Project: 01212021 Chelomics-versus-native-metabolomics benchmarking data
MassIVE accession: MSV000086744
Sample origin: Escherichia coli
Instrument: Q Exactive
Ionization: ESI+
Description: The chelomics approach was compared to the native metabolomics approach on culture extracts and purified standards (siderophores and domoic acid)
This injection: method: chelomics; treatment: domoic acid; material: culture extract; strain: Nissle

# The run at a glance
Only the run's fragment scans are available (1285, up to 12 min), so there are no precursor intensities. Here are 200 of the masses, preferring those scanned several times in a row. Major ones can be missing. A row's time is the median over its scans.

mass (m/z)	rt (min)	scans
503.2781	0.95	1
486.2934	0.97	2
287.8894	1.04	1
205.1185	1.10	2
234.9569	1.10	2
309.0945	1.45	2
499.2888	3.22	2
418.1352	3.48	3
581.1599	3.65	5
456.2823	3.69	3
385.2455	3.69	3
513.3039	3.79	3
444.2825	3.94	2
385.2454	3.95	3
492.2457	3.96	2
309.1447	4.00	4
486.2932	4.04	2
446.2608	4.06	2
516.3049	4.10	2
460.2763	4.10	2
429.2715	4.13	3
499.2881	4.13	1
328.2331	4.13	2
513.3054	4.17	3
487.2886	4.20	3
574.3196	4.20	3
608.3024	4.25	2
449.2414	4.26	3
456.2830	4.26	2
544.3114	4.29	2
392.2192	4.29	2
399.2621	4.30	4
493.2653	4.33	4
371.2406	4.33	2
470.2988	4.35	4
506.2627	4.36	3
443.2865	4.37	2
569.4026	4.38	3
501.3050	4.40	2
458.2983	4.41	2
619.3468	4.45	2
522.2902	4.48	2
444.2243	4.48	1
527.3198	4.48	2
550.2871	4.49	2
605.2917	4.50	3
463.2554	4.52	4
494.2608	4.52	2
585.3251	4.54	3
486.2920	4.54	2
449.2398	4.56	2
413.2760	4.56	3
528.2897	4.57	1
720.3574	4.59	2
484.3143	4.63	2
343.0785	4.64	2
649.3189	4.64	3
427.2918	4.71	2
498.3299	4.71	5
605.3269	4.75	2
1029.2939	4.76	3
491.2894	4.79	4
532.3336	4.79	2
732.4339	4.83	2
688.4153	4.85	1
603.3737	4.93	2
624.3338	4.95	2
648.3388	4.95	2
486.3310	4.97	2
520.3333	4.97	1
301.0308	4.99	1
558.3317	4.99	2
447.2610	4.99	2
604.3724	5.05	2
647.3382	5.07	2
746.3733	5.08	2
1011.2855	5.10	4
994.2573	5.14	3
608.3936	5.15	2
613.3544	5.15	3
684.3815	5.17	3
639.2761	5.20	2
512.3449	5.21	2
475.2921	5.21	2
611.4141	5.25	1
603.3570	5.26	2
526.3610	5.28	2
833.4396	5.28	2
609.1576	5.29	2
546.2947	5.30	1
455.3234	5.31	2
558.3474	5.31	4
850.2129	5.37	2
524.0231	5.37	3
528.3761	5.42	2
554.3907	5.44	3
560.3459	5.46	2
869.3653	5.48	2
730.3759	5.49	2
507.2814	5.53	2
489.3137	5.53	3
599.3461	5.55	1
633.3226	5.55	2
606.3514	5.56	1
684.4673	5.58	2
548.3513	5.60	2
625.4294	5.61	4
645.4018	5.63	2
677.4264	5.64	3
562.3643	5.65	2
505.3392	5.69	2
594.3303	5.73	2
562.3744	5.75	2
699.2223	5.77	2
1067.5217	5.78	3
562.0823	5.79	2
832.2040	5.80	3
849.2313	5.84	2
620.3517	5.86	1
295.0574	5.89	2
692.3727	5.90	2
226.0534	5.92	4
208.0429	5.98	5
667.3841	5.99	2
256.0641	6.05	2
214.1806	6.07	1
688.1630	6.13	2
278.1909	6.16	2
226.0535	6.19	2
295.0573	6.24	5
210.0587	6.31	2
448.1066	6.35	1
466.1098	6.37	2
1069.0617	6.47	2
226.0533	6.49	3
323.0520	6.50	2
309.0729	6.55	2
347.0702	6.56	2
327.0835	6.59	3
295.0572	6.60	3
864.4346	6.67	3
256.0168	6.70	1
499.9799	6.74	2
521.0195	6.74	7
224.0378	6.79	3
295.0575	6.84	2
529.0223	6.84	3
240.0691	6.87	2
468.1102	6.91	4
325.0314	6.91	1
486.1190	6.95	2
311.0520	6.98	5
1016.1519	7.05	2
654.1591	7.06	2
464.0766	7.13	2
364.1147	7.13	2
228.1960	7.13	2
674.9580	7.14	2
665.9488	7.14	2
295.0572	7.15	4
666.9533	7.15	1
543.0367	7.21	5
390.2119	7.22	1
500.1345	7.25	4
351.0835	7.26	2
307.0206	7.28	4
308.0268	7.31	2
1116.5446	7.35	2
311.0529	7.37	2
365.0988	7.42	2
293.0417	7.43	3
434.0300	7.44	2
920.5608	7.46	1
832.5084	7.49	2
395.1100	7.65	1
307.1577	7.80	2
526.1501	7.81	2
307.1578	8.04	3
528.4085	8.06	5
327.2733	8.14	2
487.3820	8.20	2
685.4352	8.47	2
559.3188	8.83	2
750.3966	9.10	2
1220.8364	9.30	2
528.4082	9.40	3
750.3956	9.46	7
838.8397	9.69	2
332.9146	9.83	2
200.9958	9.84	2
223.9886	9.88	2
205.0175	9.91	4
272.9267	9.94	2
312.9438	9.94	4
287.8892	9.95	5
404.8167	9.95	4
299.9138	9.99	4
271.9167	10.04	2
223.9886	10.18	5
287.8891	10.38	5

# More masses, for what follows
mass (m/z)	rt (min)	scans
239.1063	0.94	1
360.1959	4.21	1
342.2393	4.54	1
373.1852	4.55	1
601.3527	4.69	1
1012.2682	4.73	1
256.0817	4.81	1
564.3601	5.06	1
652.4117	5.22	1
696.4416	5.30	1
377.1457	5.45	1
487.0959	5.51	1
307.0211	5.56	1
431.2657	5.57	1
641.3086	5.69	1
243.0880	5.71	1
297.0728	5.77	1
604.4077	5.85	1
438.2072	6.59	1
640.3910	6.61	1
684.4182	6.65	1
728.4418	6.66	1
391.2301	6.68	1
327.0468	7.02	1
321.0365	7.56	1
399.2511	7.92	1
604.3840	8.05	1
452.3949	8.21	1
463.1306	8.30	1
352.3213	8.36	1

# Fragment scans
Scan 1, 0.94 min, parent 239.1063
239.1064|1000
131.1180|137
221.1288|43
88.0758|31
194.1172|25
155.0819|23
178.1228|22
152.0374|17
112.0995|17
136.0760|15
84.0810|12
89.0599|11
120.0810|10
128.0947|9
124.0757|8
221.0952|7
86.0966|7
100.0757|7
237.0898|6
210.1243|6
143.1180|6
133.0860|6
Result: Likely 4-(2-Hydroxyethyl)-1-piperazineethanesulfonic acid, O=S(=O)(O)CCN1CCN(CCO)CC1 (C8H18N2O4S, [M+H]+). (p = 0.78). Class: Diazinanes.
Possible structures for C8H18N2O4S [M+H]+ (probability): 4-(2-Hydroxyethyl)-1-piperazineethanesulfonic acid, O=S(=O)(O)CCN1CCN(CCO)CC1 78%; 1-[4-(2-hydroxyethyl)piperazin-1-yl]ethanesulfonic acid, CC(N1CCN(CCO)CC1)S(=O)(=O)O 3%; other 19%
Assigned peaks: 84.0810 = C5H10N+; 86.0966 = C5H12N+; 88.0758 = C4H10NO+; 89.0599 = C4H9O2+; 100.0757 = C5H10NO+; 120.0810 = C8H10N+; 124.0757 = C7H10NO+; 131.1180 = C6H15N2O+ (*N1CCN(CCO)CC1); 133.0860 = C6H13O3+; 136.0760 = C8H10NO+; 143.1180 = C7H15N2O+ (*CN1CCN(CCO)CC1); 152.0374 = C4H10NO3S+; 155.0819 = C7H11N2O2+; 221.0952 = C8H17N2O3S+; 239.1064 = C8H19N2O4S+ precursor

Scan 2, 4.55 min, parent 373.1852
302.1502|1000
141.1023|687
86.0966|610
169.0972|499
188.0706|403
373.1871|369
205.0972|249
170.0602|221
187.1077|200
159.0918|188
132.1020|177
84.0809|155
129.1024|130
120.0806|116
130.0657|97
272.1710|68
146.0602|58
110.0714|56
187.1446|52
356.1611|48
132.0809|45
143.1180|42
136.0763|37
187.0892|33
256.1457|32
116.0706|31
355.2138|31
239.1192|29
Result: [M+H]+ of C19H24N4O4; a weak lead is CC(N)C(=O)N1CCCC1C(=O)NC(Cc1c[nH]c2ccccc12)C(=O)O or something close to it. (p = 0.70).
Assigned peaks: 84.0809 = C5H10N+; 86.0966 = C5H12N+; 110.0714 = C5H8N3+; 120.0806 = C8H10N+; 129.1024 = C6H13N2O+; 130.0657 = C9H8N+; 132.0809 = C9H10N+; 132.1020 = C6H14NO2+; 141.1023 = C7H13N2O+; 143.1180 = C7H15N2O+; 146.0602 = C9H8NO+; 159.0918 = C10H11N2+; 169.0972 = C8H13N2O2+; 170.0602 = C11H8NO+; 187.1077 = C8H15N2O3+; 187.1446 = C9H19N2O2+; 188.0706 = C11H10NO2+; 205.0972 = C11H13N2O2+; 302.1502 = C16H20N3O3+; 356.1611 = C19H22N3O4+; 373.1871 = C19H25N4O4+ precursor

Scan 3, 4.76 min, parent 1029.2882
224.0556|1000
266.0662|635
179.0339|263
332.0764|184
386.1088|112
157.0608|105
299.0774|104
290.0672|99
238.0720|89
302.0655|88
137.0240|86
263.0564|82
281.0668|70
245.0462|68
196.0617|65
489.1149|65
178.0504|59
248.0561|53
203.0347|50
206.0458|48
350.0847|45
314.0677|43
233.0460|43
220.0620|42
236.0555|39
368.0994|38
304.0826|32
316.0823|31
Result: [M+NH4]+ of C42H49N3O26; a weak lead is O=C(NC(COC(=O)C(COC(=O)C(CO)NC(=O)c1cccc(O)c1O)NC(=O)c1cc(C2OC(CO)C(O)C(O)C2O)cc(O)c1O)C(=O)O)c1cc(C2OC(CO)C(O)C(O)C2O)cc(O)c1O or something close to it. (p = 0.51).
Possible structures for C42H49N3O26 [M+NH4]+ (probability): O=C(NC(COC(=O)C(COC(=O)C(CO)NC(=O)c1cccc(O)c1O)NC(=O)c1cc(C2OC(CO)C(O)C(O)C2O)cc(O)c1O)C(=O)O)c1cc(C2OC(CO)C(O)C(O)C2O)cc(O)c1O 26%; O=C(NC(COC(=O)C(COC(=O)C(CO)NC(=O)c1cc(C2OC(CO)C(O)C(O)C2O)cc(O)c1O)NC(=O)c1cc(C2OC(CO)C(O)C(O)C2O)cc(O)c1O)C(=O)O)c1cccc(O)c1O 5%; other 69%
Assigned peaks: 137.0240 = C7H5O3+; 157.0608 = C6H9N2O3+; 178.0504 = C9H8NO3+; 179.0339 = C9H7O4+; 196.0617 = C9H10NO4+; 206.0458 = C10H8NO4+; 224.0556 = C10H10NO5+; 238.0720 = C11H12NO5+; 248.0561 = C12H10NO5+; 266.0662 = C12H12NO6+; 290.0672 = C14H12NO6+; 302.0655 = C15H12NO6+; 314.0677 = C16H12NO6+; 332.0764 = C16H14NO7+; 386.1088 = C16H20NO10+

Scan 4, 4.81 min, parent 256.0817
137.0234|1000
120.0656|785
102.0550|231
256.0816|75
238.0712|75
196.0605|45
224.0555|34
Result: [M+H]+ of C11H13NO6; a weak lead is methyl 2-[(2,3-dihydroxybenzoyl)amino]-3-hydroxypropanoate, COC(=O)C(CO)NC(=O)c1cccc(O)c1O or something close to it. (p = 0.68). Class: Benzene and substituted derivatives.
Possible structures for C11H13NO6 [M+H]+ (probability): methyl 2-[(2,3-dihydroxybenzoyl)amino]-3-hydroxypropanoate, COC(=O)C(CO)NC(=O)c1cccc(O)c1O 30%; methyl 3-[(2,3-dihydroxybenzoyl)amino]-2-hydroxypropanoate, COC(=O)C(O)CNC(=O)c1cccc(O)c1O 5%; methyl 2-[(2,6-dihydroxybenzoyl)amino]-3-hydroxypropanoate, COC(=O)C(CO)NC(=O)c1c(O)cccc1O 4%; other 61%
Assigned peaks: 102.0550 = C4H8NO2+; 120.0656 = C4H10NO3+; 137.0234 = C7H5O3+; 196.0605 = C9H10NO4+; 238.0712 = C11H12NO5+; 256.0816 = C11H14NO6+ precursor

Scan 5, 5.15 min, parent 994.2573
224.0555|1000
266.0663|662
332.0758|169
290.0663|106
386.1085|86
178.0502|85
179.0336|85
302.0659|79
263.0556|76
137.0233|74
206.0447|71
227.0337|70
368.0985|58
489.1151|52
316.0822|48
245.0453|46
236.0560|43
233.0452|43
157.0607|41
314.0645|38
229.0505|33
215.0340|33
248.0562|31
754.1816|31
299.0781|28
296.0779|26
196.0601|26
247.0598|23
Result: [M+H]+ of C42H47N3O25; a weak lead is diglucosyl-enterobactin, O=C(NC1COC(=O)C(NC(=O)c2cc(C3OC(CO)C(O)C(O)C3O)cc(O)c2O)COC(=O)C(NC(=O)c2cc(C3OC(CO)C(O)C(O)C3O)cc(O)c2O)COC1=O)c1cccc(O)c1O or something close to it. (p = 0.51).
Possible structures for C42H47N3O25 [M+H]+ (probability): diglucosyl-enterobactin, O=C(NC1COC(=O)C(NC(=O)c2cc(C3OC(CO)C(O)C(O)C3O)cc(O)c2O)COC(=O)C(NC(=O)c2cc(C3OC(CO)C(O)C(O)C3O)cc(O)c2O)COC1=O)c1cccc(O)c1O 21%; other 79%
Assigned peaks: 137.0233 = C7H5O3+; 157.0607 = C6H9N2O3+; 178.0502 = C9H8NO3+; 179.0336 = C9H7O4+; 206.0447 = C10H8NO4+; 224.0555 = C10H10NO5+; 227.0337 = C13H7O4+; 233.0452 = C12H9O5+; 236.0560 = C11H10NO5+; 245.0453 = C13H9O5+; 263.0556 = C13H11O6+; 266.0663 = C12H12NO6+; 290.0663 = C14H12NO6+; 302.0659 = C15H12NO6+; 316.0822 = C16H14NO6+; 332.0758 = C16H14NO7+; 368.0985 = C16H18NO9+; 386.1085 = C16H20NO10+

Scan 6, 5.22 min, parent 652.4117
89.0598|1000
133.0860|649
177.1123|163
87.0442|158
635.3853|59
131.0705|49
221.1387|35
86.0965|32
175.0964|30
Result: [M+NH4]+ of C28H58O15. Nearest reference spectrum HO-PEG14-OH, OCCOCCOCCOCCOCCOCCOCCOCCOCCOCCOCCOCCOCCOCCO; the fit is partial, so an isomer is as likely.
Assigned peaks: 87.0442 = C4H7O2+; 89.0598 = C4H9O2+; 131.0705 = C6H11O3+; 133.0860 = C6H13O3+; 175.0964 = C8H15O4+; 177.1123 = C8H17O4+; 221.1387 = C10H21O5+; 635.3853 = C28H59O15+

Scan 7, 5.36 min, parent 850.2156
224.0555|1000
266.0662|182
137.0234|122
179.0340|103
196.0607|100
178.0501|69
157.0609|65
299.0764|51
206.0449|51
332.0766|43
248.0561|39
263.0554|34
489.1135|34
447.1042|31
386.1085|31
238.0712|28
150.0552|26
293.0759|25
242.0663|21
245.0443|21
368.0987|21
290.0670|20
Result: [M+H]+ of C36H39N3O21; a weak lead is O=C(NC(COC(=O)C(COC(=O)C(CO)NC(=O)c1cccc(O)c1O)NC(=O)c1cccc(O)c1O)C(=O)O)c1cc(C2OC(CO)C(O)C(O)C2O)cc(O)c1O or something close to it. (p = 0.52).
Possible structures for C36H39N3O21 [M+H]+ (probability): O=C(NC(COC(=O)C(COC(=O)C(CO)NC(=O)c1cccc(O)c1O)NC(=O)c1cccc(O)c1O)C(=O)O)c1cc(C2OC(CO)C(O)C(O)C2O)cc(O)c1O 18%; other 82%
Assigned peaks: 137.0234 = C7H5O3+; 157.0609 = C6H9N2O3+; 178.0501 = C9H8NO3+; 179.0340 = C9H7O4+; 196.0607 = C9H10NO4+; 206.0449 = C10H8NO4+; 224.0555 = C10H10NO5+; 266.0662 = C12H12NO6+; 299.0764 = C13H15O8+; 332.0766 = C16H14NO7+

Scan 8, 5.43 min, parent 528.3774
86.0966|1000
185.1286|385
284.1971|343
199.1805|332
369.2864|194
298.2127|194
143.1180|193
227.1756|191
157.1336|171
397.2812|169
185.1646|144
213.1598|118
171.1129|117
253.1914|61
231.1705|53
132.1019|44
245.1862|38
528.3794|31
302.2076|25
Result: [M+H]+ of C26H49N5O6; a weak lead is CC(C)CC(N)C(=O)NC(C(=O)NC(C)C(=O)NC(CC(C)C)C(=O)NC(CC(C)C)C(=O)O)C(C)C or something close to it. (p = 0.51).
Assigned peaks: 86.0966 = C5H12N+; 132.1019 = C6H14NO2+; 143.1180 = C7H15N2O+; 157.1336 = C8H17N2O+; 171.1129 = C8H15N2O2+; 185.1286 = C9H17N2O2+; 185.1646 = C10H21N2O+; 199.1805 = C11H23N2O+; 213.1598 = C11H21N2O2+; 227.1756 = C12H23N2O2+; 231.1705 = C11H23N2O3+; 253.1914 = C14H25N2O2+; 284.1971 = C14H26N3O3+; 298.2127 = C15H28N3O3+; 369.2864 = C19H37N4O3+; 397.2812 = C20H37N4O4+; 528.3794 = C26H50N5O6+ precursor

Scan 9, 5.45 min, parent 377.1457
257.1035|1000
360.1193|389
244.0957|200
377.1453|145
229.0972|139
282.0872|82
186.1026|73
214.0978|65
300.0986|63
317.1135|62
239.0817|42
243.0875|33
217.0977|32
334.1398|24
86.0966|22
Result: Likely Riboflavin, Cc1cc2nc3c(=O)[nH]c(=O)nc-3n(CC(O)C(O)C(O)CO)c2cc1C (C17H20N4O6, [M+H]+). (p = 0.83). Class: Pteridines and derivatives.
Possible structures for C17H20N4O6 [M+H]+ (probability): Riboflavin, Cc1cc2nc3c(=O)[nH]c(=O)nc-3n(CC(O)C(O)C(O)CO)c2cc1C 83%; other 17%
Assigned peaks: 186.1026 = C11H12N3+; 214.0978 = C12H12N3O+; 229.0972 = C13H13N2O2+; 239.0817 = C14H11N2O2+; 282.0872 = C15H12N3O3+; 300.0986 = C15H14N3O4+; 317.1135 = C16H17N2O5+; 360.1193 = C17H18N3O6+; 377.1453 = C17H21N4O6+ precursor

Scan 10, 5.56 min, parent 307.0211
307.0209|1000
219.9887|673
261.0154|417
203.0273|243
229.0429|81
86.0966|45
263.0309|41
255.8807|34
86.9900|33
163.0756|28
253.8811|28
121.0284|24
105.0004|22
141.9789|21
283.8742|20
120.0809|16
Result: Tentatively O=C(O)C1CSC(c2csc(-c3ccccc3O)n2)=N1 (C13H10N2O3S2, [M+H]+). (p = 0.54). Class: Carboxylic acids and derivatives.
Possible structures for C13H10N2O3S2 [M+H]+ (probability): O=C(O)C1CSC(c2csc(-c3ccccc3O)n2)=N1 54%; C=COc1ccc2nc(C3=NC(C(=O)O)CS3)sc2c1 6%; O=C(O)C1CSC(C=Cc2nc3ccc(O)cc3s2)=N1 3%; other 37%
Assigned peaks: 86.9900 = C3H3OS+; 203.0273 = C10H7N2OS+; 219.9887 = C10H6NOS2+; 229.0429 = C12H9N2OS+; 261.0154 = C12H9N2OS2+; 263.0309 = C12H11N2OS2+; 307.0209 = C13H11N2O3S2+ precursor

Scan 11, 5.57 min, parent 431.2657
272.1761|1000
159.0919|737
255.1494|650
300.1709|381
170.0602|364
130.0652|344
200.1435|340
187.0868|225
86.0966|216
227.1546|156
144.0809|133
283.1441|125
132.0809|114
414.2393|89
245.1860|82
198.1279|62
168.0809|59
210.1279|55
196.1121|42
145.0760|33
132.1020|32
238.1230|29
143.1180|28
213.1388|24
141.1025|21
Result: [M+H]+ of C23H34N4O4; a weak lead is CCC(C)C(NC(=O)C(N)Cc1c[nH]c2ccccc12)C(=O)NC(CC(C)C)C(=O)O or something close to it. (p = 0.53).
Possible structures for C23H34N4O4 [M+H]+ (probability): CCC(C)C(NC(=O)C(N)Cc1c[nH]c2ccccc12)C(=O)NC(CC(C)C)C(=O)O 13%; CCC(C)C(NC(=O)C(CC(C)C)NC(=O)C(N)Cc1c[nH]c2ccccc12)C(=O)O 11%; CCC(C)C(NC(=O)C(NC(=O)C(N)Cc1c[nH]c2ccccc12)C(C)CC)C(=O)O 9%; CC(C)CC(NC(=O)C(CC(C)C)NC(=O)C(N)Cc1c[nH]c2ccccc12)C(=O)O 9%; other 58%
Assigned peaks: 86.0966 = C5H12N+; 130.0652 = C9H8N+; 132.0809 = C9H10N+; 144.0809 = C10H10N+; 159.0919 = C10H11N2+; 168.0809 = C12H10N+; 170.0602 = C11H8NO+; 187.0868 = C11H11N2O+; 196.1121 = C14H14N+; 198.1279 = C14H16N+; 200.1435 = C14H18N+; 210.1279 = C15H16N+; 227.1546 = C15H19N2+; 245.1860 = C12H25N2O3+; 255.1494 = C16H19N2O+; 272.1761 = C16H22N3O+; 283.1441 = C17H19N2O2+; 300.1709 = C17H22N3O2+; 414.2393 = C23H32N3O4+

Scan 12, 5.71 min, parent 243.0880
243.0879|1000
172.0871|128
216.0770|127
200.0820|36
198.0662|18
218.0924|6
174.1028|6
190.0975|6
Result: Neutral formula C12H10N4O2 ([M+H]+); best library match lumichrome, SMILES Cc1cc2nc3nc(O)nc(O)c3nc2cc1C. Isomers are not excluded. Belongs to Organoheterocyclic compounds > Pteridines and derivatives.
Assigned peaks: 172.0871 = C10H10N3+; 198.0662 = C11H8N3O+; 200.0820 = C11H10N3O+; 216.0770 = C11H10N3O2+; 243.0879 = C12H11N4O2+ precursor

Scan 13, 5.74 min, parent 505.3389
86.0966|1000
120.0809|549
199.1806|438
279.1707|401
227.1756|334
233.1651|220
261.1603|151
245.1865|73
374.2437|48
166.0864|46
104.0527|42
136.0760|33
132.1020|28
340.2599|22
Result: [M+H]+ of C27H44N4O5; a weak lead is CC(C)CC(N)C(=O)NC(CC(C)C)C(=O)NC(CC(C)C)C(=O)NC(Cc1ccccc1)C(=O)O or something close to it. (p = 0.52). Class: Polypeptides.
Possible structures for C27H44N4O5 [M+H]+ (probability): CC(C)CC(N)C(=O)NC(CC(C)C)C(=O)NC(CC(C)C)C(=O)NC(Cc1ccccc1)C(=O)O 16%; CCC(C)C(N)C(=O)NC(C(=O)NC(C(=O)NC(Cc1ccccc1)C(=O)O)C(C)CC)C(C)CC 6%; other 78%
Assigned peaks: 86.0966 = C5H12N+; 120.0809 = C8H10N+; 166.0864 = C9H12NO2+; 199.1806 = C11H23N2O+; 227.1756 = C12H23N2O2+; 233.1651 = C14H21N2O+; 245.1865 = C12H25N2O3+; 261.1603 = C15H21N2O2+; 279.1707 = C15H23N2O3+; 374.2437 = C21H32N3O3+

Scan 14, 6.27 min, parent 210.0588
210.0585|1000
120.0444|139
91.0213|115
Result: Tentatively Aerugine, OCC1CSC(c2ccccc2O)=N1 (C10H11NO2S, [M+H]+). (p = 0.61). Class: Phenols.
Possible structures for C10H11NO2S [M+H]+ (probability): Aerugine, OCC1CSC(c2ccccc2O)=N1 61%; other 39%
Assigned peaks: 91.0213 = C3H7OS+; 120.0444 = C7H6NO+; 210.0585 = C10H12NO2S+ precursor

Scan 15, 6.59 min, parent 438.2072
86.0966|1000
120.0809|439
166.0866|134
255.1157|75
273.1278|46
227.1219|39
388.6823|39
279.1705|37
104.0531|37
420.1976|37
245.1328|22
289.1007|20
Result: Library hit: 2-[(2R)-2-[(2R)-2-formamido-4-(methylsulfanyl)butanamido]-4-methylpentanamido]-3-phenylpropanoic acid; C21H31N3O5S; [M+H]+; CSCCC(NC=O)C(=O)NC(CC(C)C)C(=O)NC(Cc1ccccc1)C(=O)O. A positional isomer or stereoisomer could give the same spectrum. Compound class: Organic Polymers > Polypeptides.
Assigned peaks: 86.0966 = C5H12N+; 104.0531 = C4H10NS+; 120.0809 = C8H10N+; 166.0866 = C9H12NO2+; 227.1219 = C11H19N2OS+; 255.1157 = C12H19N2O2S+; 279.1705 = C15H23N2O3+; 420.1976 = C21H30N3O4S+

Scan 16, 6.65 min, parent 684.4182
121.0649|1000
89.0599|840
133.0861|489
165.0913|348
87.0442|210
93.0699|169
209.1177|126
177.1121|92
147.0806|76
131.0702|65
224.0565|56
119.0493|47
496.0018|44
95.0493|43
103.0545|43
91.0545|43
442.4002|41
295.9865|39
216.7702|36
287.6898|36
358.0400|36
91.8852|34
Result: Tentatively OCCOCCOCCOCCOCCOCCOCCOCCOCCOCCOCCOCCOCCOc1ccccc1 (C32H58O14, [M+NH4]+). (p = 0.60). Class: Phenol ethers.
Possible structures for C32H58O14 [M+NH4]+ (probability): OCCOCCOCCOCCOCCOCCOCCOCCOCCOCCOCCOCCOCCOc1ccccc1 60%; other 40%
Assigned peaks: 87.0442 = C4H7O2+; 89.0599 = C4H9O2+; 91.0545 = C7H7+; 93.0699 = C7H9+; 95.0493 = C6H7O+; 103.0545 = C8H7+; 119.0493 = C8H7O+; 121.0649 = C8H9O+; 131.0702 = C6H11O3+; 133.0861 = C6H13O3+; 147.0806 = C10H11O+; 165.0913 = C10H13O2+; 177.1121 = C8H17O4+; 209.1177 = C12H17O3+; 224.0565 = C10H10NO5+

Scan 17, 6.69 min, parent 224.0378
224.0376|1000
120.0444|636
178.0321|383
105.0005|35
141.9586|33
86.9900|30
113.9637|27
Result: [M+H]+ of C10H9NO3S: Dihydroaeruginoic acid, O=C(O)C1CSC(c2ccccc2O)=N1. (p = 0.93). Class: Carboxylic acids and derivatives.
Possible structures for C10H9NO3S [M+H]+ (probability): Dihydroaeruginoic acid, O=C(O)C1CSC(c2ccccc2O)=N1 93%; other 7%
Assigned peaks: 86.9900 = C3H3OS+; 105.0005 = C3H5O2S+; 113.9637 = C3NO2S+; 120.0444 = C7H6NO+; 141.9586 = C4NO3S+; 178.0321 = C9H8NOS+; 224.0376 = C10H10NO3S+ precursor

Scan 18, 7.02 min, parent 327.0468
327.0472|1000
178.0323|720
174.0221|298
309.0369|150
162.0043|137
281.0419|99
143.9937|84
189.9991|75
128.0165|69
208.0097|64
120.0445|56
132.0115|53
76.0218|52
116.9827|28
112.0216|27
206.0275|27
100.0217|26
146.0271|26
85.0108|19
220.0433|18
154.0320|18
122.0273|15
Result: [M+H]+ of C13H14N2O4S2; a weak lead is O=C(NC(CS)C(=O)O)C1CSC(c2ccccc2O)=N1 or something close to it. (p = 0.51). Class: Carboxylic acids and derivatives.
Possible structures for C13H14N2O4S2 [M+H]+ (probability): O=C(NC(CS)C(=O)O)C1CSC(c2ccccc2O)=N1 37%; other 63%
Assigned peaks: 76.0218 = C2H6NS+; 120.0445 = C7H6NO+; 128.0165 = C5H6NOS+; 132.0115 = C4H6NO2S+; 143.9937 = C5H6NS2+; 162.0043 = C5H8NOS2+; 174.0221 = C6H8NO3S+; 178.0323 = C9H8NOS+; 189.9991 = C6H8NO2S2+; 208.0097 = C6H10NO3S2+; 281.0419 = C12H13N2O2S2+; 309.0369 = C13H13N2O3S2+; 327.0472 = C13H15N2O4S2+ precursor

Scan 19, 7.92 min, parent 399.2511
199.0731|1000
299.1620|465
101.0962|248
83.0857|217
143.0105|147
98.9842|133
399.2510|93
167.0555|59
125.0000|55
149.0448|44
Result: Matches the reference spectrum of Tri(butoxyethyl)phosphate. Formula C18H39O7P, ion [M+H]+, structure CCCCOCCOP(=O)(OCCOCCCC)OCCOCCCC. (Organic acids and derivatives > Organic phosphoric acids and derivatives).
Assigned peaks: 83.0857 = C6H11+; 98.9842 = H4O4P+; 101.0962 = C6H13O+ (*CCOCCCC); 125.0000 = C2H6O4P+; 143.0105 = C2H8O5P+; 199.0731 = C6H16O5P+; 299.1620 = C12H28O6P+ (*OP(=O)(OCCOCCCC)OCCOCCCC); 399.2510 = C18H40O7P+ precursor

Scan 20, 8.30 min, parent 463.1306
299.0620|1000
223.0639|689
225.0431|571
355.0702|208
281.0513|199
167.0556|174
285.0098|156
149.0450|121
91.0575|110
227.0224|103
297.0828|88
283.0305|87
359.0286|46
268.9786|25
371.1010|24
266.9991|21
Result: Level 2: C23H25F3N2O5S | [M+H-2H2O]+ | CC1CN(c2ccc(OC(F)(F)F)cc2)CC(C)N1S(=O)(=O)c1cccc2c1CC(C(=O)O)C2.
Assigned peaks: 91.0575 = C4H11S+; 281.0513 = C16H7F2N2O+; 299.0620 = C16H9F2N2O2+; 359.0286 = C17H9F2N2O3S+

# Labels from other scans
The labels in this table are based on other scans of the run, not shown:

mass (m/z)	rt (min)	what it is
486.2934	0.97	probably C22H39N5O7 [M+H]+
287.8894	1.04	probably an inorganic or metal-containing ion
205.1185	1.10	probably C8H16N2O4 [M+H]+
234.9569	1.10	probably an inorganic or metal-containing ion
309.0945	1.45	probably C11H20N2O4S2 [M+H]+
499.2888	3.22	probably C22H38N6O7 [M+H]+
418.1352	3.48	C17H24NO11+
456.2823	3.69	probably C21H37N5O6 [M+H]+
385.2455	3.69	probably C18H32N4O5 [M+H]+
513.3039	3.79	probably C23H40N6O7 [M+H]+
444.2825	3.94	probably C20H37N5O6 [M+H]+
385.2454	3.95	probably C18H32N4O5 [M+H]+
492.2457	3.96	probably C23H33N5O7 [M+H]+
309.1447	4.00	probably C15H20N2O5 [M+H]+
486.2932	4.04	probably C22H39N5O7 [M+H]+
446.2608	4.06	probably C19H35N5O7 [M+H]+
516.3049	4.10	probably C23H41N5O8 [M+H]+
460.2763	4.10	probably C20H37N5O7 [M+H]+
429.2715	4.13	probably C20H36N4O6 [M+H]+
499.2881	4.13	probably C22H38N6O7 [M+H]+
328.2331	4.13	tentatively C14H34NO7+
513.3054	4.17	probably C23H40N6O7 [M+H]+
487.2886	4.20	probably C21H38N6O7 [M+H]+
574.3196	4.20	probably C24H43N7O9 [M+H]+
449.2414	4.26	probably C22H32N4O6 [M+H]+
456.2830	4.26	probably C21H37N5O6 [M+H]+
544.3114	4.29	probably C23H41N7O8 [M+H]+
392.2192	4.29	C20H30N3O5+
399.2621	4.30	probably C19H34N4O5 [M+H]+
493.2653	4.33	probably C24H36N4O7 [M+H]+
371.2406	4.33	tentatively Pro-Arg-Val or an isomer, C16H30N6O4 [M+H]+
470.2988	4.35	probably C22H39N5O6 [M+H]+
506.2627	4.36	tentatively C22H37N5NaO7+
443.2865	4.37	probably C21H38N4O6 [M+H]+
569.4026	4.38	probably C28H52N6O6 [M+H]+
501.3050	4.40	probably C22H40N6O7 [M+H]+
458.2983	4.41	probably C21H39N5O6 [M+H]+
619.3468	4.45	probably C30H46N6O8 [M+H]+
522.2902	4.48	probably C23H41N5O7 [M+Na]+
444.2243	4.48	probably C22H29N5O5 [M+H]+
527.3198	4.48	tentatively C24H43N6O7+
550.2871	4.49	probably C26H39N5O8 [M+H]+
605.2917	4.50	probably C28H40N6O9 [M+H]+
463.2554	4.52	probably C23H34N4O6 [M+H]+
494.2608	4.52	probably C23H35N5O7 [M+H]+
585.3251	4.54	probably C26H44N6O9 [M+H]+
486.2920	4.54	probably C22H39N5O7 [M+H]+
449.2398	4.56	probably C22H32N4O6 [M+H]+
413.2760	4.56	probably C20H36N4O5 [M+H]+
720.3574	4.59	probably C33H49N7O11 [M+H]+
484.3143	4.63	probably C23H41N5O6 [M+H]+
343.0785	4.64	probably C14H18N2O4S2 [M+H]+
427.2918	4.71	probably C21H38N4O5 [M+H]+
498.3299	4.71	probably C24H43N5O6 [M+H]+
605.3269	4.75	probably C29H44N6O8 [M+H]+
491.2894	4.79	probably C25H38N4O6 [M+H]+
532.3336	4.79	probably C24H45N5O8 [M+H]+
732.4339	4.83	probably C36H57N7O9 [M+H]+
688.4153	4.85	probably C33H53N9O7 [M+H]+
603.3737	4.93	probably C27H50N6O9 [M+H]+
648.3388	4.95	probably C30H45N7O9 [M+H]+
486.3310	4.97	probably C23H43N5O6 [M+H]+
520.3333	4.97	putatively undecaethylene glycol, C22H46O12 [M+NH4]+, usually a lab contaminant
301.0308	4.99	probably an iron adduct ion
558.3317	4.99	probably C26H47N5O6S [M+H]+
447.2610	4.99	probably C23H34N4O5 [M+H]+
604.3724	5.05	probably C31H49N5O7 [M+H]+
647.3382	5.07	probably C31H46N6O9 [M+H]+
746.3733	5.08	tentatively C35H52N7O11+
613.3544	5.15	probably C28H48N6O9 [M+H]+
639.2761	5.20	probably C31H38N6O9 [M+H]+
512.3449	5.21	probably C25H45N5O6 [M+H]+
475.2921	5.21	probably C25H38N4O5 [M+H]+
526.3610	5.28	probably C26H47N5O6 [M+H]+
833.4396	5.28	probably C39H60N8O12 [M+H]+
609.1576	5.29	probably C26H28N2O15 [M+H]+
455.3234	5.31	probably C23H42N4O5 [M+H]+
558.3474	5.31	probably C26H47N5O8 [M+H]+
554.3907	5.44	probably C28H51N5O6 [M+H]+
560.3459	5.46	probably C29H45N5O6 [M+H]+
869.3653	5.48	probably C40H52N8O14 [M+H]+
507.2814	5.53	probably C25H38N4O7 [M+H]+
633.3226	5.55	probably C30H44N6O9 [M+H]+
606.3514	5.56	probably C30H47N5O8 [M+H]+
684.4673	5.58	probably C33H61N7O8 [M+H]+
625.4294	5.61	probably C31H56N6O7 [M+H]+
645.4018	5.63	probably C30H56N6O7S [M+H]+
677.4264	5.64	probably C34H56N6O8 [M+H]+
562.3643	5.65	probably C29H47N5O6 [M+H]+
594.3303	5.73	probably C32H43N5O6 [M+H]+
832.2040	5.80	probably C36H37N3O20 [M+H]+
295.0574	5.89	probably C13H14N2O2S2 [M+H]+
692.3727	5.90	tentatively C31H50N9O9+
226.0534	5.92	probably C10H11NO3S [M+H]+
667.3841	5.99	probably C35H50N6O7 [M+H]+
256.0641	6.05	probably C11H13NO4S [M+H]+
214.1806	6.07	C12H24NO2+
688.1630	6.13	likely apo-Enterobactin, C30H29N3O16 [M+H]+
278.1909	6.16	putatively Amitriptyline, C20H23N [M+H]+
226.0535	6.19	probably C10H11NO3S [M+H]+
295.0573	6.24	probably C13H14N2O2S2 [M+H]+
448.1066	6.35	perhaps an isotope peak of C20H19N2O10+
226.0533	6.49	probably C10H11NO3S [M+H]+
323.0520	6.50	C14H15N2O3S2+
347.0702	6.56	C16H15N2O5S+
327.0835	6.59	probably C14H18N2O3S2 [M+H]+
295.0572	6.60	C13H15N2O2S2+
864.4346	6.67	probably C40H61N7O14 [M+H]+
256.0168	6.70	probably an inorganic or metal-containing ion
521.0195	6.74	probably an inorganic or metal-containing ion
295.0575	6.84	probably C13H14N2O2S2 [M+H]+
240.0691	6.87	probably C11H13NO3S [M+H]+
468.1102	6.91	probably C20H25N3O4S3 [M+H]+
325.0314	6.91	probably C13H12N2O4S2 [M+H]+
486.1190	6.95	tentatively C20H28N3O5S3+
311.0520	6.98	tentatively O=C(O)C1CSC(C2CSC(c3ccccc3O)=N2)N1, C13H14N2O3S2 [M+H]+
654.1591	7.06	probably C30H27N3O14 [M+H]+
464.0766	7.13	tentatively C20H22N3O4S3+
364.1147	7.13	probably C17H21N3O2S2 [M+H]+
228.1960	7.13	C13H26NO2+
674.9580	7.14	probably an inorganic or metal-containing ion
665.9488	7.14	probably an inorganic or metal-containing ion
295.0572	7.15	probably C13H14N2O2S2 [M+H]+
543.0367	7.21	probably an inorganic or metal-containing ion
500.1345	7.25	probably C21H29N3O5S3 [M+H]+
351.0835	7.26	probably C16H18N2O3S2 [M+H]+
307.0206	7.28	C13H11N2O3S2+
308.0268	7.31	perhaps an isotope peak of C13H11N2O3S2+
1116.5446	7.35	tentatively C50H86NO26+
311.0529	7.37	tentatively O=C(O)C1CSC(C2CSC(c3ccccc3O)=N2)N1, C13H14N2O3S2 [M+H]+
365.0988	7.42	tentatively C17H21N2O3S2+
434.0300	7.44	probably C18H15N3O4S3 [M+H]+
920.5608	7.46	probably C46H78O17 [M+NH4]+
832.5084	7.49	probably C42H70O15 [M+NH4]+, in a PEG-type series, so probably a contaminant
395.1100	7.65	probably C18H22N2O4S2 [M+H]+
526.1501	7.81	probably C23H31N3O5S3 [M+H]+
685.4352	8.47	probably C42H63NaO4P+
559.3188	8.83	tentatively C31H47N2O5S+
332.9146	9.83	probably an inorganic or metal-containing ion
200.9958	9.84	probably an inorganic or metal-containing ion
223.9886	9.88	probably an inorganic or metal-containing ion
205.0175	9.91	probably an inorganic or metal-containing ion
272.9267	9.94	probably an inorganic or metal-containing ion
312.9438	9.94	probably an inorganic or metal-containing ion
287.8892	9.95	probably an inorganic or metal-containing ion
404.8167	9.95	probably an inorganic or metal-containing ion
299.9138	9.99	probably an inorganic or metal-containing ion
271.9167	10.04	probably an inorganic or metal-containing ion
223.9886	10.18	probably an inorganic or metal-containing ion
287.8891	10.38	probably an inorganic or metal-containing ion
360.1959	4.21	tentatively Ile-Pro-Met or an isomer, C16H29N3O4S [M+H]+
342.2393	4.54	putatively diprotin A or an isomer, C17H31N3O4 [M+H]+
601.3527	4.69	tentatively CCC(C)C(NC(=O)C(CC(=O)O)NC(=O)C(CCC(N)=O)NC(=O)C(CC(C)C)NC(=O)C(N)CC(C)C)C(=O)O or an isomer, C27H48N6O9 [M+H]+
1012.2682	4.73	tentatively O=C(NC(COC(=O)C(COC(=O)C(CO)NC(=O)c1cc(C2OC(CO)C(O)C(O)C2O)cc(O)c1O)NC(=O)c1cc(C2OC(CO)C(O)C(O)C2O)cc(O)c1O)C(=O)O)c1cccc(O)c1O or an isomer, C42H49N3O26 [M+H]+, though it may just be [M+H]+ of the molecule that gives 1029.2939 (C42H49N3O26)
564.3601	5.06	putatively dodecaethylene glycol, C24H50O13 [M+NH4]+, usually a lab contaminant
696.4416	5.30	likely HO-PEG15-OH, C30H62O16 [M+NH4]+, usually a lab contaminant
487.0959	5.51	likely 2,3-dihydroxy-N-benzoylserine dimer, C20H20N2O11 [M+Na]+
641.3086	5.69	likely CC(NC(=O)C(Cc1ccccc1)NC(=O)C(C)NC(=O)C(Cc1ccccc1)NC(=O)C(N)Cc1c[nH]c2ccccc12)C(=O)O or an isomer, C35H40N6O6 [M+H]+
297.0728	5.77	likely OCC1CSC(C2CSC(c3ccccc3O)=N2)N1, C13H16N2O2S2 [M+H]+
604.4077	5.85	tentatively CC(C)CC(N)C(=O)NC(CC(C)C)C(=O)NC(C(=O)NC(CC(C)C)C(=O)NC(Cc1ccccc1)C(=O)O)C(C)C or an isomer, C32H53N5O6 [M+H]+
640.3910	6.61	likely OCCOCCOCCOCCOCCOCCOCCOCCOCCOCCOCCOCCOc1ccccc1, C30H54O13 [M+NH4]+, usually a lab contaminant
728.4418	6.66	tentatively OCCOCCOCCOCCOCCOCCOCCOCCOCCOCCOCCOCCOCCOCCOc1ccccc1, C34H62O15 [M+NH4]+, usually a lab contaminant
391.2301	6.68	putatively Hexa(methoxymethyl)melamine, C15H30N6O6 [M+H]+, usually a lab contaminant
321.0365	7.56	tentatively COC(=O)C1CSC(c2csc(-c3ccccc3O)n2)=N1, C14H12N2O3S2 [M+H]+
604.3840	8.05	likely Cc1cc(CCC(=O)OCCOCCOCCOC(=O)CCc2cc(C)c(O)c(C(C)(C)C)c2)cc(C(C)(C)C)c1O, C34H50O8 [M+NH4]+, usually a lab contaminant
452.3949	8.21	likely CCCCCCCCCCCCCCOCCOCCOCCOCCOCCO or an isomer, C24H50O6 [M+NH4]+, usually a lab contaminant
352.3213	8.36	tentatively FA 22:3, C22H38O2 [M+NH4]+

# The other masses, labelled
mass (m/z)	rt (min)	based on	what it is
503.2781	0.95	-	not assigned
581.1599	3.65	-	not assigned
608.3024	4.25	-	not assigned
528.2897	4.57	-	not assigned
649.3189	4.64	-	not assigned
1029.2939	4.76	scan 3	tentatively O=C(NC(COC(=O)C(COC(=O)C(CO)NC(=O)c1cccc(O)c1O)NC(=O)c1cc(C2OC(CO)C(O)C(O)C2O)cc(O)c1O)C(=O)O)c1cc(C2OC(CO)C(O)C(O)C2O)cc(O)c1O or an isomer, C42H49N3O26 [M+NH4]+
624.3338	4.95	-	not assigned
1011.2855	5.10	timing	probably [M+NH4]+ of the molecule that gives 994.2573 (tentatively diglucosyl-enterobactin or an isomer)
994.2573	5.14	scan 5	tentatively diglucosyl-enterobactin or an isomer, C42H47N3O25 [M+H]+
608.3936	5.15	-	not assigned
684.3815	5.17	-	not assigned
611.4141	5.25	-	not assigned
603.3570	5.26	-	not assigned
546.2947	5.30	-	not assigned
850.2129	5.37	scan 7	tentatively O=C(NC(COC(=O)C(COC(=O)C(CO)NC(=O)c1cccc(O)c1O)NC(=O)c1cccc(O)c1O)C(=O)O)c1cc(C2OC(CO)C(O)C(O)C2O)cc(O)c1O or an isomer, C36H39N3O21 [M+H]+
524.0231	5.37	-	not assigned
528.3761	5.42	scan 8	tentatively CC(C)CC(N)C(=O)NC(C(=O)NC(C)C(=O)NC(CC(C)C)C(=O)NC(CC(C)C)C(=O)O)C(C)C or an isomer, C26H49N5O6 [M+H]+
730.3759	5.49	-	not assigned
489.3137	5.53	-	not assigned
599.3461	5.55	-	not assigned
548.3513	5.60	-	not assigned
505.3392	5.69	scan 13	tentatively CC(C)CC(N)C(=O)NC(CC(C)C)C(=O)NC(CC(C)C)C(=O)NC(Cc1ccccc1)C(=O)O or an isomer, C27H44N4O5 [M+H]+
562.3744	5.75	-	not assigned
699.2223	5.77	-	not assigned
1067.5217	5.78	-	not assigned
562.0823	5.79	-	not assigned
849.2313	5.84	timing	probably [M+NH4]+ of the molecule that gives 832.2040 (C36H37N3O20)
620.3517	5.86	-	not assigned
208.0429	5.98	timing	probably [M+H-H2O]+ of the molecule that gives 226.0534 (C10H11NO3S)
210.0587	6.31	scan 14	tentatively Aerugine, C10H11NO2S [M+H]+
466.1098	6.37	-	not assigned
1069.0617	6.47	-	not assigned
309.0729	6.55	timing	probably [M+H-H2O]+ of the molecule that gives 327.0835 (C14H18N2O3S2)
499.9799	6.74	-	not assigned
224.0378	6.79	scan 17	Dihydroaeruginoic acid, C10H9NO3S [M+H]+
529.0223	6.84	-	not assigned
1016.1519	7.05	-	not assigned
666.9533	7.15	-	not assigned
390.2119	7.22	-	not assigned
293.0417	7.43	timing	probably [M+H-H2O]+ of the molecule that gives 311.0529 (tentatively O=C(O)C1CSC(C2CSC(c3ccccc3O)=N2)N1)
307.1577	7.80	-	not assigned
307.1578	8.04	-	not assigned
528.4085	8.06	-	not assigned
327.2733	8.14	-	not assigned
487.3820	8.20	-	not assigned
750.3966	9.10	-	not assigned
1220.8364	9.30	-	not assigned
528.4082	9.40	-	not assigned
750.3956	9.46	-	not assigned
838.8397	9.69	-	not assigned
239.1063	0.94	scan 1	likely 4-(2-Hydroxyethyl)-1-piperazineethanesulfonic acid, C8H18N2O4S [M+H]+, usually a lab contaminant
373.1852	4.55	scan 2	tentatively CC(N)C(=O)N1CCCC1C(=O)NC(Cc1c[nH]c2ccccc12)C(=O)O or an isomer, C19H24N4O4 [M+H]+
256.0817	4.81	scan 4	tentatively methyl 2-[(2,3-dihydroxybenzoyl)amino]-3-hydroxypropanoate or an isomer, C11H13NO6 [M+H]+
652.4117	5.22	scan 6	tentatively HO-PEG14-OH or an isomer, C28H58O15 [M+NH4]+, usually a lab contaminant
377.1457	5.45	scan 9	likely Riboflavin, C17H20N4O6 [M+H]+
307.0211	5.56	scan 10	tentatively O=C(O)C1CSC(c2csc(-c3ccccc3O)n2)=N1, C13H10N2O3S2 [M+H]+
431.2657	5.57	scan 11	tentatively CCC(C)C(NC(=O)C(N)Cc1c[nH]c2ccccc12)C(=O)NC(CC(C)C)C(=O)O or an isomer, C23H34N4O4 [M+H]+
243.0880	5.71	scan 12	putatively lumichrome, C12H10N4O2 [M+H]+
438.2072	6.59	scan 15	putatively 2-[(2R)-2-[(2R)-2-formamido-4-(methylsulfanyl)butanamido]-4-methylpentanamido]-3-phenylpropanoic acid or an isomer, C21H31N3O5S [M+H]+
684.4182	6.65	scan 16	tentatively OCCOCCOCCOCCOCCOCCOCCOCCOCCOCCOCCOCCOCCOc1ccccc1, C32H58O14 [M+NH4]+, usually a lab contaminant
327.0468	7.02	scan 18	tentatively O=C(NC(CS)C(=O)O)C1CSC(c2ccccc2O)=N1 or an isomer, C13H14N2O4S2 [M+H]+
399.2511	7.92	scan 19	putatively Tri(butoxyethyl)phosphate, C18H39O7P [M+H]+, usually a lab contaminant
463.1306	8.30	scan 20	putatively CC1CN(c2ccc(OC(F)(F)F)cc2)CC(C)N1S(=O)(=O)c1cccc2c1CC(C(=O)O)C2, C23H25F3N2O5S [M+H-2H2O]+

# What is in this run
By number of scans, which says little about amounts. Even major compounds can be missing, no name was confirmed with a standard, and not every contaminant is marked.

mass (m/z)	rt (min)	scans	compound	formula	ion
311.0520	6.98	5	tentatively O=C(O)C1CSC(C2CSC(c3ccccc3O)=N2)N1	C13H14N2O3S2	[M+H]+
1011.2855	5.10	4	tentatively diglucosyl-enterobactin or an isomer	C42H47N3O25	probably [M+NH4]+
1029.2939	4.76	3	tentatively O=C(NC(COC(=O)C(COC(=O)C(CO)NC(=O)c1cccc(O)c1O)NC(=O)c1cc(C2OC(CO)C(O)C(O)C2O)cc(O)c1O)C(=O)O)c1cc(C2OC(CO)C(O)C(O)C2O)cc(O)c1O or an isomer	C42H49N3O26	[M+NH4]+
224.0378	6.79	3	Dihydroaeruginoic acid	C10H9NO3S	[M+H]+
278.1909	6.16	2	putatively Amitriptyline	C20H23N	[M+H]+
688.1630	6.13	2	likely apo-Enterobactin	C30H29N3O16	[M+H]+
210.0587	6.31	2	tentatively Aerugine	C10H11NO2S	[M+H]+
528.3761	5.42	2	tentatively CC(C)CC(N)C(=O)NC(C(=O)NC(C)C(=O)NC(CC(C)C)C(=O)NC(CC(C)C)C(=O)O)C(C)C or an isomer	C26H49N5O6	[M+H]+
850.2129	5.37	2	tentatively O=C(NC(COC(=O)C(COC(=O)C(CO)NC(=O)c1cccc(O)c1O)NC(=O)c1cccc(O)c1O)C(=O)O)c1cc(C2OC(CO)C(O)C(O)C2O)cc(O)c1O or an isomer	C36H39N3O21	[M+H]+
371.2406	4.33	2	tentatively Pro-Arg-Val or an isomer	C16H30N6O4	[M+H]+
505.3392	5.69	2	tentatively CC(C)CC(N)C(=O)NC(CC(C)C)C(=O)NC(CC(C)C)C(=O)NC(Cc1ccccc1)C(=O)O or an isomer	C27H44N4O5	[M+H]+
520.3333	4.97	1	putatively undecaethylene glycol, usually a lab contaminant	C22H46O12	[M+NH4]+
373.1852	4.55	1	tentatively CC(N)C(=O)N1CCCC1C(=O)NC(Cc1c[nH]c2ccccc12)C(=O)O or an isomer	C19H24N4O4	[M+H]+
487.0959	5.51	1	likely 2,3-dihydroxy-N-benzoylserine dimer	C20H20N2O11	[M+Na]+
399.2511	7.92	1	putatively Tri(butoxyethyl)phosphate, usually a lab contaminant	C18H39O7P	[M+H]+
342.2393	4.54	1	putatively diprotin A or an isomer	C17H31N3O4	[M+H]+
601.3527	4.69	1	tentatively CCC(C)C(NC(=O)C(CC(=O)O)NC(=O)C(CCC(N)=O)NC(=O)C(CC(C)C)NC(=O)C(N)CC(C)C)C(=O)O or an isomer	C27H48N6O9	[M+H]+
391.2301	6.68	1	putatively Hexa(methoxymethyl)melamine, usually a lab contaminant	C15H30N6O6	[M+H]+
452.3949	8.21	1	likely CCCCCCCCCCCCCCOCCOCCOCCOCCOCCO or an isomer, usually a lab contaminant	C24H50O6	[M+NH4]+
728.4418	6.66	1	tentatively OCCOCCOCCOCCOCCOCCOCCOCCOCCOCCOCCOCCOCCOCCOc1ccccc1, usually a lab contaminant	C34H62O15	[M+NH4]+
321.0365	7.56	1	tentatively COC(=O)C1CSC(c2csc(-c3ccccc3O)n2)=N1	C14H12N2O3S2	[M+H]+
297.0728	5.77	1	likely OCC1CSC(C2CSC(c3ccccc3O)=N2)N1	C13H16N2O2S2	[M+H]+
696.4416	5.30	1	likely HO-PEG15-OH, usually a lab contaminant	C30H62O16	[M+NH4]+
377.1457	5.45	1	likely Riboflavin	C17H20N4O6	[M+H]+
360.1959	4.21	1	tentatively Ile-Pro-Met or an isomer	C16H29N3O4S	[M+H]+
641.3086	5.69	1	likely CC(NC(=O)C(Cc1ccccc1)NC(=O)C(C)NC(=O)C(Cc1ccccc1)NC(=O)C(N)Cc1c[nH]c2ccccc12)C(=O)O or an isomer	C35H40N6O6	[M+H]+
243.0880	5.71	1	putatively lumichrome	C12H10N4O2	[M+H]+
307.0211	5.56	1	tentatively O=C(O)C1CSC(c2csc(-c3ccccc3O)n2)=N1	C13H10N2O3S2	[M+H]+
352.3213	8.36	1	tentatively FA 22:3	C22H38O2	[M+NH4]+
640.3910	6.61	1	likely OCCOCCOCCOCCOCCOCCOCCOCCOCCOCCOCCOCCOc1ccccc1, usually a lab contaminant	C30H54O13	[M+NH4]+
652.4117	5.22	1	tentatively HO-PEG14-OH or an isomer, usually a lab contaminant	C28H58O15	[M+NH4]+
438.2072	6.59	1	putatively 2-[(2R)-2-[(2R)-2-formamido-4-(methylsulfanyl)butanamido]-4-methylpentanamido]-3-phenylpropanoic acid or an isomer	C21H31N3O5S	[M+H]+
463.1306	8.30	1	putatively CC1CN(c2ccc(OC(F)(F)F)cc2)CC(C)N1S(=O)(=O)c1cccc2c1CC(C(=O)O)C2	C23H25F3N2O5S	[M+H-2H2O]+
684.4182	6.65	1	tentatively OCCOCCOCCOCCOCCOCCOCCOCCOCCOCCOCCOCCOCCOc1ccccc1, usually a lab contaminant	C32H58O14	[M+NH4]+
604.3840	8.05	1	likely Cc1cc(CCC(=O)OCCOCCOCCOC(=O)CCc2cc(C)c(O)c(C(C)(C)C)c2)cc(C(C)(C)C)c1O, usually a lab contaminant	C34H50O8	[M+NH4]+
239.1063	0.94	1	likely 4-(2-Hydroxyethyl)-1-piperazineethanesulfonic acid, usually a lab contaminant	C8H18N2O4S	[M+H]+
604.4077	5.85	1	tentatively CC(C)CC(N)C(=O)NC(CC(C)C)C(=O)NC(C(=O)NC(CC(C)C)C(=O)NC(Cc1ccccc1)C(=O)O)C(C)C or an isomer	C32H53N5O6	[M+H]+
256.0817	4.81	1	tentatively methyl 2-[(2,3-dihydroxybenzoyl)amino]-3-hydroxypropanoate or an isomer	C11H13NO6	[M+H]+
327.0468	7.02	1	tentatively O=C(NC(CS)C(=O)O)C1CSC(c2ccccc2O)=N1 or an isomer	C13H14N2O4S2	[M+H]+
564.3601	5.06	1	putatively dodecaethylene glycol, usually a lab contaminant	C24H50O13	[M+NH4]+
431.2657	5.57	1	tentatively CCC(C)C(NC(=O)C(N)Cc1c[nH]c2ccccc12)C(=O)NC(CC(C)C)C(=O)O or an isomer	C23H34N4O4	[M+H]+